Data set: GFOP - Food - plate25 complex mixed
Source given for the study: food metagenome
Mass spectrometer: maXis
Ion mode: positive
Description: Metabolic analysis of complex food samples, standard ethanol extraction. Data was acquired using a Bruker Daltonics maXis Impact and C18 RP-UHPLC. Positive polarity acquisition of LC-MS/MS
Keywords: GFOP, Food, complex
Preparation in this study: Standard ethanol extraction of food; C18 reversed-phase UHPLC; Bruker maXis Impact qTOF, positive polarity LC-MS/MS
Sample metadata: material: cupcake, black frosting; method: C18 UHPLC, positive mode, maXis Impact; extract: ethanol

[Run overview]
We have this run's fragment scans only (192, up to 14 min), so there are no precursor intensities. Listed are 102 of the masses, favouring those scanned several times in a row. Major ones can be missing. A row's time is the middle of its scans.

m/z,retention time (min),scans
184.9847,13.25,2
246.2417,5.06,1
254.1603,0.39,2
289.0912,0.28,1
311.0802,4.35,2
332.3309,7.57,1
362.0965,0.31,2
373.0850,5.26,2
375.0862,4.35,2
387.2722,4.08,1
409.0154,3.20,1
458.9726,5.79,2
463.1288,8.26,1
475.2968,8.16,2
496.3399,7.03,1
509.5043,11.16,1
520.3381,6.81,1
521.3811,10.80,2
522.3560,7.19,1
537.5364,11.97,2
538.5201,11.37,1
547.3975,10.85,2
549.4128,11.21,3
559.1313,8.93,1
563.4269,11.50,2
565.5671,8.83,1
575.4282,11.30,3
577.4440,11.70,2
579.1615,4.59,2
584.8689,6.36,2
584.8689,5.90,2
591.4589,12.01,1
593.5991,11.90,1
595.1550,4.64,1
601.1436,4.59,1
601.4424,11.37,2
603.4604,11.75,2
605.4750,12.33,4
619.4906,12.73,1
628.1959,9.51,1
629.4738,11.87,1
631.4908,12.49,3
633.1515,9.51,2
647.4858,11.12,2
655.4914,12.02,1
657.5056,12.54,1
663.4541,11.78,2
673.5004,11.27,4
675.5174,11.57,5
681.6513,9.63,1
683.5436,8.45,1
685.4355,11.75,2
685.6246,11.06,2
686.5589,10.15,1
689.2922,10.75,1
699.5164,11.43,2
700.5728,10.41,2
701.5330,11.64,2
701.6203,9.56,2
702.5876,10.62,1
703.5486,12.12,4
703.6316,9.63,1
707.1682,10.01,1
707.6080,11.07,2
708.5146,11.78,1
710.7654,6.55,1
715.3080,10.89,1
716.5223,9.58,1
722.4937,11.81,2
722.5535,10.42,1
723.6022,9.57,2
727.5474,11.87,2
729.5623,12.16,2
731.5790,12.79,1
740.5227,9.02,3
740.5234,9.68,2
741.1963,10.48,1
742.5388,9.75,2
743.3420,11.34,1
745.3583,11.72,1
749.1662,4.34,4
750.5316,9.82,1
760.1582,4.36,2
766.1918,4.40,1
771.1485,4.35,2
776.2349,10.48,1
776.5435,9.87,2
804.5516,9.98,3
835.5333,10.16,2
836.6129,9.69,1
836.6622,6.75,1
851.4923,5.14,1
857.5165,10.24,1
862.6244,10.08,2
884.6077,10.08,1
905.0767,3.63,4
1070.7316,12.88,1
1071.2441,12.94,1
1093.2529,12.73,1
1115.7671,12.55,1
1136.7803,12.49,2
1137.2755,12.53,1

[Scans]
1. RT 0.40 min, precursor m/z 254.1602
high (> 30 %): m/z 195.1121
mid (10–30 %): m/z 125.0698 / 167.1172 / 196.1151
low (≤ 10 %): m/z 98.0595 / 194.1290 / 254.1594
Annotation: [M+H]+ of C11H19N5O2; a weak lead is Verpacamide A, NC(N)=NCCCC1NC(=O)C2CCCN2C1=O or something close to it.
Peaks: m/z 254.1594 precursor; m/z 195.1121 C10H15N2O2+ (CH5N3 lost); m/z 194.1290 C10H16N3O+ (CH4N2O lost); m/z 167.1172 C9H15N2O+ (C2H5N3O lost); m/z 125.0698 C6H9N2O+; m/z 98.0595 C5H8NO+

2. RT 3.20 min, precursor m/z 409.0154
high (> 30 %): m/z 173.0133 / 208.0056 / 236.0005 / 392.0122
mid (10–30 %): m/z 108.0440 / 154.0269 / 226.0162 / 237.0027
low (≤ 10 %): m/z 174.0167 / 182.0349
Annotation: Tentative: Food Yellow 3 free acid (C16H12N2O7S2, [M+H]+), O=S(=O)(O)c1ccc(N=Nc2c(O)ccc3cc(S(=O)(=O)O)ccc23)cc1, or a close isomer.
Peaks: m/z 392.0122 C16H12N2O6S2+•; m/z 236.0005 C10H6NO4S+; m/z 208.0056 C9H6NO3S+; m/z 173.0133 C6H7NO3S+•; m/z 108.0440 C6H6NO+

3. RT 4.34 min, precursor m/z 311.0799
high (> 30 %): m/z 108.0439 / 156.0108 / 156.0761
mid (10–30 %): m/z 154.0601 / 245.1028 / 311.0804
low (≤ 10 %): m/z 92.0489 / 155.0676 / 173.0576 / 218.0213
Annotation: Likely Sulfadimethoxine, COc1cc(NS(=O)(=O)c2ccc(N)cc2)nc(OC)n1 (C12H14N4O4S, [M+H]+). Class: Benzene and substituted derivatives.
Peaks: m/z 311.0804 precursor; m/z 245.1028 C12H13N4O2+ (H2O2S lost); m/z 218.0213 C6H8N3O4S+ (piece *S(=O)(=O)Nc1cc(OC)nc(OC)n1); m/z 156.0761 C6H10N3O2+ (piece *Nc1cc(OC)nc(OC)n1); m/z 156.0108 C6H6NO2S+ (piece *S(=O)(=O)c1ccc(N)cc1); m/z 154.0601 C6H8N3O2+ (piece *Nc1cc(OC)nc(OC)n1); m/z 108.0439 C6H6NO+; m/z 92.0489 C6H6N+ (piece *c1ccc(N)cc1)
Candidates for C12H14N4O4S [M+H]+, with the chance of each: Sulfadimethoxine, COc1cc(NS(=O)(=O)c2ccc(N)cc2)nc(OC)n1: 0.79; sulphamoprine, COc1cc(OC)nc(NS(=O)(=O)c2ccc(N)cc2)n1: 0.09; Sulfadoxine, COc1ncnc(NS(=O)(=O)c2ccc(N)cc2)c1OC: 0.05; not listed: 0.07

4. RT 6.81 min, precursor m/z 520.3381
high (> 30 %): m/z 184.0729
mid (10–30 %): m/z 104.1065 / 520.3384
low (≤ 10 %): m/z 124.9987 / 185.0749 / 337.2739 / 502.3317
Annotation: lysophosphatidylcholine; LPC 18:2; C26H50NO7P; [M+H]+.
Peaks: m/z 520.3384 precursor; m/z 337.2739 C21H37O3+; m/z 184.0729 C5H15NO4P+; m/z 124.9987 C2H6O4P+; m/z 104.1065 C5H14NO+

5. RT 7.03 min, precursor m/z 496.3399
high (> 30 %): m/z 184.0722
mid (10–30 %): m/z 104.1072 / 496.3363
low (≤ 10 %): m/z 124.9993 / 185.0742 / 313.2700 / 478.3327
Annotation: Fragments are those of a lysophosphatidylcholine. Mass fits LPC 16:0, C24H50NO7P, as [M+H]+.
Peaks: m/z 496.3363 precursor; m/z 184.0722 C5H15NO4P+; m/z 124.9993 C2H6O4P+; m/z 104.1072 C5H14NO+

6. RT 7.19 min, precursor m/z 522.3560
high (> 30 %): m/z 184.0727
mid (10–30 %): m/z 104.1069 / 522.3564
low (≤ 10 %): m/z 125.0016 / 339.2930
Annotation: LPC 18:1, C26H52NO7P, [M+H]+; lysophosphatidylcholine by its class-specific fragments.
Peaks: m/z 522.3564 precursor; m/z 184.0727 C5H15NO4P+; m/z 104.1069 C5H14NO+

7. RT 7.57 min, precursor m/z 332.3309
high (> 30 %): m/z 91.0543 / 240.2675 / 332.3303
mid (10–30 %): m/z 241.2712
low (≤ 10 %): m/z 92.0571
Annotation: Benzyl-dimethyl-tetradecylammonium, CCCCCCCCCCCCCC[N+](C)(C)Cc1ccccc1 or a close isomer (C23H42N, [M]+).
Peaks: m/z 332.3303 precursor; m/z 240.2675 C16H34N+ (C7H8 lost); m/z 91.0543 C7H7+

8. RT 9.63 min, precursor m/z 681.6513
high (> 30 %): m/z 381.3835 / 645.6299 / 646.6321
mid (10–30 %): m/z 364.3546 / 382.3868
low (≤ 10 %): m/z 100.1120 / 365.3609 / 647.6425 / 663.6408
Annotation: [M+H]+ of C42H84N2O4; a weak lead is CCCCCCC(O)CCCCCCCCCCC(=O)NCCCCCCNC(=O)CCCCCCCCCCC(O)CCCCCC or something close to it.
Peaks: m/z 663.6408 C42H83N2O3+ (H2O lost); m/z 645.6299 C42H81N2O2+ (2 H2O lost); m/z 381.3835 C24H49N2O+; m/z 364.3546 C24H46NO+; m/z 100.1120 C6H14N+

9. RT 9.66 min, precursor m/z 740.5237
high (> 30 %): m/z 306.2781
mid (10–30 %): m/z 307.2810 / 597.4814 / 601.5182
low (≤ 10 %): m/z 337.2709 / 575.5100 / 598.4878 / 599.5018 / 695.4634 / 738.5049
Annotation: Likely LNAPE 18:2/N-18:2, CCCCCC=CCC=CCCCCCCCC(=O)NCCOP(=O)(O)OCC(O)COC(=O)CCCCCCCC=CCC=CCCCCC or a close isomer (C41H74NO8P, [M+H]+). Class: Glycerophospholipids.
Peaks: m/z 695.4634 C39H68O8P+ (C2H7N lost); m/z 601.5182 C39H69O4+; m/z 599.5018 C39H67O4+; m/z 337.2709 C21H37O3+; m/z 306.2781 C20H36NO+

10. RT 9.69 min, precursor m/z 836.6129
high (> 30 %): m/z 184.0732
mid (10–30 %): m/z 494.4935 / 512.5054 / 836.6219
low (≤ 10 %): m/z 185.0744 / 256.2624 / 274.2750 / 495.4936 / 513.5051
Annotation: Lipid: PC 40:5 (C48H86NO8P, [M+H]+).
Peaks: m/z 836.6219 precursor; m/z 513.5051 C36H65O+; m/z 495.4936 C36H63+; m/z 494.4935 C32H64NO2+; m/z 274.2750 C16H36NO2+; m/z 256.2624 C16H34NO+; m/z 184.0732 C5H15NO4P+

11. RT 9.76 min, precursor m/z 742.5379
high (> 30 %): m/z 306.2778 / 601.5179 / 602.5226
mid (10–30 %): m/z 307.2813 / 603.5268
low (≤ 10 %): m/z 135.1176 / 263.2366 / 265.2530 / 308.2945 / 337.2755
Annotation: Level 3: PE 36:3 | C41H76NO8P | [M+H]+.
Peaks: m/z 602.5226 C35H73NO4P+; m/z 601.5179 C39H69O4+; m/z 308.2945 C20H38NO+; m/z 306.2778 C20H36NO+; m/z 265.2530 C18H33O+; m/z 263.2366 C18H31O+; m/z 135.1176 C10H15+

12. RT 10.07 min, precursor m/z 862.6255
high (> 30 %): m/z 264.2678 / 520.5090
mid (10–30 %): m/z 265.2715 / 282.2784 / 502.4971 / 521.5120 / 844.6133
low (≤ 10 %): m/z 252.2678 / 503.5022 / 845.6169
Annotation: Hex2Cer 18:1;O2/16:0, C46H87NO13, [M+H]+ (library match).
Peaks: m/z 844.6133 C46H86NO12+ (H2O lost); m/z 520.5090 C34H66NO2+; m/z 502.4971 C34H64NO+; m/z 282.2784 C18H36NO+; m/z 264.2678 C18H34N+; m/z 252.2678 C17H34N+

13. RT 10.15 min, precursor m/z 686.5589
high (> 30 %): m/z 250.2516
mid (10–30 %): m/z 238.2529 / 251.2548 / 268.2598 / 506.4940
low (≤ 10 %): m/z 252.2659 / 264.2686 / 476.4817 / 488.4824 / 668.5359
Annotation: Tentatively the lipid HexCer 33:1;O2 (C39H75NO8, [M+H]+).
Peaks: m/z 506.4940 C33H64NO2+; m/z 488.4824 C33H62NO+; m/z 476.4817 C32H62NO+; m/z 264.2686 C18H34N+; m/z 250.2516 C17H32N+; m/z 238.2529 C16H32N+

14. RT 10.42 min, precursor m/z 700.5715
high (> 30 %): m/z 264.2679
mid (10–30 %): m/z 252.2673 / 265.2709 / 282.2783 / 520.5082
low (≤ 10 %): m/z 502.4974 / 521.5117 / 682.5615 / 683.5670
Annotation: The fragments point to hexosylceramide: HexCer 18:1;O2/16:0, C40H77NO8, [M+H]+.
Peaks: m/z 682.5615 C40H76NO7+ (H2O lost); m/z 520.5082 C34H66NO2+; m/z 502.4974 C34H64NO+; m/z 282.2783 C18H36NO+; m/z 264.2679 C18H34N+; m/z 252.2673 C17H34N+

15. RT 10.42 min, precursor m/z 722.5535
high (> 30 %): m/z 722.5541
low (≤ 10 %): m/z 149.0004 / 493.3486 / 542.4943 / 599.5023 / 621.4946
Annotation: Appears at about the same time as scan 14, and together they fit one molecule, C40H77NO8, as [M+H]+ there and [M+Na]+ here. Tentatively the lipid HexCer 34:1;O2 (C40H77NO8, [M+Na]+). Another ion of the same compound would help confirm this.
Peaks: m/z 722.5541 precursor; m/z 493.3486 C27H50NaO6+

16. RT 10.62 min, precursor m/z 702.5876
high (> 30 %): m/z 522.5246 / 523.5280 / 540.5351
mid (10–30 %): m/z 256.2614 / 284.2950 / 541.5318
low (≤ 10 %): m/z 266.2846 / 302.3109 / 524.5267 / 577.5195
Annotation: Tentatively the lipid HexCer 34:0;O2 (C40H79NO8, [M+H]+).
Peaks: m/z 577.5195 C37H69O4+; m/z 541.5318 C38H69O+; m/z 540.5351 C34H70NO3+; m/z 522.5246 C34H68NO2+; m/z 284.2950 C18H38NO+; m/z 266.2846 C18H36N+; m/z 256.2614 C16H34NO+

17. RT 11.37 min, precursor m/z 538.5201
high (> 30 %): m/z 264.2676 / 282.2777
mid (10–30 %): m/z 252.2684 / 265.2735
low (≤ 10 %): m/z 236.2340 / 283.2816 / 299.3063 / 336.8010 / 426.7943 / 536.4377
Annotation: Cer 18:1;O2/16:0, C34H67NO3, [M+H]+; ceramide by its class-specific fragments.
Peaks: m/z 282.2777 C18H36NO+; m/z 264.2676 C18H34N+; m/z 252.2684 C17H34N+

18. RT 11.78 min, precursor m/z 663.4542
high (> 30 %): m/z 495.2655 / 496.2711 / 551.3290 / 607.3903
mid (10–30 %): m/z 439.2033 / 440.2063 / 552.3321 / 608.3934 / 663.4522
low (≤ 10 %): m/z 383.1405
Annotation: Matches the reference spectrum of Tris(2,4-di-tert-butylphenyl)phosphate. Formula C42H63O4P, ion [M+H]+, structure CC(C)(C)c1ccc(OP(=O)(Oc2ccc(C(C)(C)C)cc2C(C)(C)C)Oc2ccc(C(C)(C)C)cc2C(C)(C)C)c(C(C)(C)C)c1.
Peaks: m/z 663.4522 precursor; m/z 607.3903 C38H56O4P+ (C4H8 lost); m/z 551.3290 C34H48O4P+; m/z 495.2655 C30H40O4P+; m/z 439.2033 C26H32O4P+; m/z 383.1405 C22H24O4P+

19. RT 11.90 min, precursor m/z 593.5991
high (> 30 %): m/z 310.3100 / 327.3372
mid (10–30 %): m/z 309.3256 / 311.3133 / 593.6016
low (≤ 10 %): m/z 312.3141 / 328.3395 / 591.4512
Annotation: [M+H]+ of C38H76N2O2; a weak lead is CCCCCCCCCCCCCCCCCC(=O)NCCNC(=O)CCCCCCCCCCCCCCCCC or something close to it.
Peaks: m/z 593.6016 precursor; m/z 327.3372 C20H43N2O+; m/z 310.3100 C20H40NO+; m/z 309.3256 C20H41N2+

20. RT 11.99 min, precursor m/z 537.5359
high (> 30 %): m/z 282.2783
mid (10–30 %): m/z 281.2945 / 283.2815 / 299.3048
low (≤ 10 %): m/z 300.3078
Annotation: [M+H]+ of C34H68N2O2; a weak lead is N-[2-(hexadecanoylamino)ethyl]hexadecanamide, CCCCCCCCCCCCCCCC(=O)NCCNC(=O)CCCCCCCCCCCCCCC or something close to it.
Peaks: m/z 299.3048 C18H39N2O+; m/z 282.2783 C18H36NO+; m/z 281.2945 C18H37N2+

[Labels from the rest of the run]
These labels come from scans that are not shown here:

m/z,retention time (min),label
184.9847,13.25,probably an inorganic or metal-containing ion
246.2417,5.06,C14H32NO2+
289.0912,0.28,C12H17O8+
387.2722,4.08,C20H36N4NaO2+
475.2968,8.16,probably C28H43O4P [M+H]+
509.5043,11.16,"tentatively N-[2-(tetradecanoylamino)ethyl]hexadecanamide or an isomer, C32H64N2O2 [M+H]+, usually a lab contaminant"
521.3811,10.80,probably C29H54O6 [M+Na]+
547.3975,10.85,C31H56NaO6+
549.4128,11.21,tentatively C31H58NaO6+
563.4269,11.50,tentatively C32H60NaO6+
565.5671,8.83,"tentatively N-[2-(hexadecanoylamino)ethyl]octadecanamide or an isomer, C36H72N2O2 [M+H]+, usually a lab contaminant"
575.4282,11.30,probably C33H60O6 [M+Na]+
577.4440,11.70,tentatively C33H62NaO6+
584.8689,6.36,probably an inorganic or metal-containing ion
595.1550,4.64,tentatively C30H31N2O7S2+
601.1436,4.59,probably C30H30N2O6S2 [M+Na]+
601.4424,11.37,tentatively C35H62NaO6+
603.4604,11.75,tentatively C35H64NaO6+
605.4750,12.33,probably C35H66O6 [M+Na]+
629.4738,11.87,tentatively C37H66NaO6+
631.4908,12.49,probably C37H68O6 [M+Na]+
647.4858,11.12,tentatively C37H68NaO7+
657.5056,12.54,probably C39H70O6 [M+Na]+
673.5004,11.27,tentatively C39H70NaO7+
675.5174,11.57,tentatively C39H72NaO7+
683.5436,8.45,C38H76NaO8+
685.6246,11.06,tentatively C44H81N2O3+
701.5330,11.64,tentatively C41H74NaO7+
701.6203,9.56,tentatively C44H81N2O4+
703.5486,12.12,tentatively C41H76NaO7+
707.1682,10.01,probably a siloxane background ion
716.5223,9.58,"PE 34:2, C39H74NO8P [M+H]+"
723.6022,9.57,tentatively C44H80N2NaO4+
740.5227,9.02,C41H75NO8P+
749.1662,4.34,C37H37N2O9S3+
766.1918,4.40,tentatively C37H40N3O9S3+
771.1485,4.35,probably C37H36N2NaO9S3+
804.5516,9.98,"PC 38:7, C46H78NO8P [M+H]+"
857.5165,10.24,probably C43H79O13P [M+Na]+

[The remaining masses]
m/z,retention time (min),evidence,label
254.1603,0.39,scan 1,"tentatively Verpacamide A or an isomer, C11H19N5O2 [M+H]+"
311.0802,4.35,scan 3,"likely Sulfadimethoxine, C12H14N4O4S [M+H]+, often an added standard"
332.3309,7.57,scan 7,"Benzyl-dimethyl-tetradecylammonium or an isomer, C23H42N [M]+, usually a lab contaminant"
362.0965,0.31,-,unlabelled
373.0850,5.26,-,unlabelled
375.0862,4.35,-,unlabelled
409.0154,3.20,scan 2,"tentatively Food Yellow 3 free acid or an isomer, C16H12N2O7S2 [M+H]+"
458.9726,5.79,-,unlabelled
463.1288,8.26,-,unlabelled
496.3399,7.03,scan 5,"LPC 16:0, C24H50NO7P [M+H]+"
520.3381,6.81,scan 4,"LPC 18:2, C26H50NO7P [M+H]+"
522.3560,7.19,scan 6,"LPC 18:1, C26H52NO7P [M+H]+"
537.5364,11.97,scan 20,"tentatively N-[2-(hexadecanoylamino)ethyl]hexadecanamide or an isomer, C34H68N2O2 [M+H]+, usually a lab contaminant"
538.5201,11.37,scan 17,"Cer 18:1;O2/16:0, C34H67NO3 [M+H]+"
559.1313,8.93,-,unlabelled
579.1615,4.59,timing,probably [M+H]+ of the molecule that gives 601.1436 (C30H30N2O6S2)
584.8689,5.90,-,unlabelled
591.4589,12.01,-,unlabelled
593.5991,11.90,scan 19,"tentatively CCCCCCCCCCCCCCCCCC(=O)NCCNC(=O)CCCCCCCCCCCCCCCCC or an isomer, C38H76N2O2 [M+H]+, usually a lab contaminant"
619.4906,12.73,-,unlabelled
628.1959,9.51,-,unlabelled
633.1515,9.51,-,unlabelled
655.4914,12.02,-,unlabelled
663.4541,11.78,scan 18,"putatively Tris(2,4-di-tert-butylphenyl)phosphate, C42H63O4P [M+H]+, usually a lab contaminant"
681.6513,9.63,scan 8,"tentatively CCCCCCC(O)CCCCCCCCCCC(=O)NCCCCCCNC(=O)CCCCCCCCCCC(O)CCCCCC or an isomer, C42H84N2O4 [M+H]+, usually a lab contaminant"
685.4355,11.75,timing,"probably [M+Na]+ of the molecule that gives 663.4541 (putatively Tris(2,4-di-tert-butylphenyl)phosphate), usually a lab contaminant"
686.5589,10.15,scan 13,"tentatively HexCer 33:1;O2, C39H75NO8 [M+H]+"
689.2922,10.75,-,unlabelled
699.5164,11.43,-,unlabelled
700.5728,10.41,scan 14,"HexCer 18:1;O2/16:0, C40H77NO8 [M+H]+"
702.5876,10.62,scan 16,"tentatively HexCer 34:0;O2, C40H79NO8 [M+H]+"
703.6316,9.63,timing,"probably [M+Na]+ of the molecule that gives 681.6513 (C42H84N2O4), usually a lab contaminant"
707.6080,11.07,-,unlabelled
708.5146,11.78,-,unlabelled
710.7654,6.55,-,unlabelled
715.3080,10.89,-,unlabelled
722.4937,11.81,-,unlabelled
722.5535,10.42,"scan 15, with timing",probably [M+Na]+ of the molecule that gives 700.5728 (HexCer 18:1;O2/16:0)
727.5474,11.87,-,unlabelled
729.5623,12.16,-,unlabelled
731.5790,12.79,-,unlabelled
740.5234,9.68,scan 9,"likely LNAPE 18:2/N-18:2 or an isomer, C41H74NO8P [M+H]+"
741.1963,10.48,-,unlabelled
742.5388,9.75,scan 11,"PE 36:3, C41H76NO8P [M+H]+"
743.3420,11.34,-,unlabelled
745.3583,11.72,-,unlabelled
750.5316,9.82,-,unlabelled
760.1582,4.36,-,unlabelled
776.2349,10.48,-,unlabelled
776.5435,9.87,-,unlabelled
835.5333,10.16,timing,probably [M+H]+ of the molecule that gives 857.5165 (C43H79O13P)
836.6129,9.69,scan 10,"PC 40:5, C48H86NO8P [M+H]+"
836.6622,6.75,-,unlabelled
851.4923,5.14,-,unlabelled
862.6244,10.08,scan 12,"putatively Hex2Cer 18:1;O2/16:0, C46H87NO13 [M+H]+"
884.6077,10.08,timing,probably [M+Na]+ of the molecule that gives 862.6244 (putatively Hex2Cer 18:1;O2/16:0)
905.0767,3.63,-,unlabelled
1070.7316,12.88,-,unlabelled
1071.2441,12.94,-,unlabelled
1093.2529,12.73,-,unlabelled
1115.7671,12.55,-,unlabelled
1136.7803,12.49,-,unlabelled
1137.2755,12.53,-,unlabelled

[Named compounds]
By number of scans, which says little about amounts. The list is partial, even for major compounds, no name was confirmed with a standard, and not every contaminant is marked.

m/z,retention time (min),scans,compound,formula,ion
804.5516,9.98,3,PC 38:7,C46H78NO8P,[M+H]+
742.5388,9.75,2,PE 36:3,C41H76NO8P,[M+H]+
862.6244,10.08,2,putatively Hex2Cer 18:1;O2/16:0,C46H87NO13,[M+H]+
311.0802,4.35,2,"likely Sulfadimethoxine, often an added standard",C12H14N4O4S,[M+H]+
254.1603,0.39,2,tentatively Verpacamide A or an isomer,C11H19N5O2,[M+H]+
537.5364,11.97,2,"tentatively N-[2-(hexadecanoylamino)ethyl]hexadecanamide or an isomer, usually a lab contaminant",C34H68N2O2,[M+H]+
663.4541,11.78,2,"putatively Tris(2,4-di-tert-butylphenyl)phosphate, usually a lab contaminant",C42H63O4P,[M+H]+
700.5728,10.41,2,HexCer 18:1;O2/16:0,C40H77NO8,[M+H]+
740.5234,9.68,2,likely LNAPE 18:2/N-18:2 or an isomer,C41H74NO8P,[M+H]+
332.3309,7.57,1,"Benzyl-dimethyl-tetradecylammonium or an isomer, usually a lab contaminant",C23H42N,[M]+
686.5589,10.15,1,tentatively HexCer 33:1;O2,C39H75NO8,[M+H]+
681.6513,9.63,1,"tentatively CCCCCCC(O)CCCCCCCCCCC(=O)NCCCCCCNC(=O)CCCCCCCCCCC(O)CCCCCC or an isomer, usually a lab contaminant",C42H84N2O4,[M+H]+
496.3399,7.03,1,LPC 16:0,C24H50NO7P,[M+H]+
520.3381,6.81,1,LPC 18:2,C26H50NO7P,[M+H]+
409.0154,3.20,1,tentatively Food Yellow 3 free acid or an isomer,C16H12N2O7S2,[M+H]+
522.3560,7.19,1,LPC 18:1,C26H52NO7P,[M+H]+
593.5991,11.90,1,"tentatively CCCCCCCCCCCCCCCCCC(=O)NCCNC(=O)CCCCCCCCCCCCCCCCC or an isomer, usually a lab contaminant",C38H76N2O2,[M+H]+
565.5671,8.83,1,"tentatively N-[2-(hexadecanoylamino)ethyl]octadecanamide or an isomer, usually a lab contaminant",C36H72N2O2,[M+H]+
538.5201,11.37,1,Cer 18:1;O2/16:0,C34H67NO3,[M+H]+
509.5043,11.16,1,"tentatively N-[2-(tetradecanoylamino)ethyl]hexadecanamide or an isomer, usually a lab contaminant",C32H64N2O2,[M+H]+
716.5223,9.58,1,PE 34:2,C39H74NO8P,[M+H]+
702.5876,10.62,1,tentatively HexCer 34:0;O2,C40H79NO8,[M+H]+
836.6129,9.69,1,PC 40:5,C48H86NO8P,[M+H]+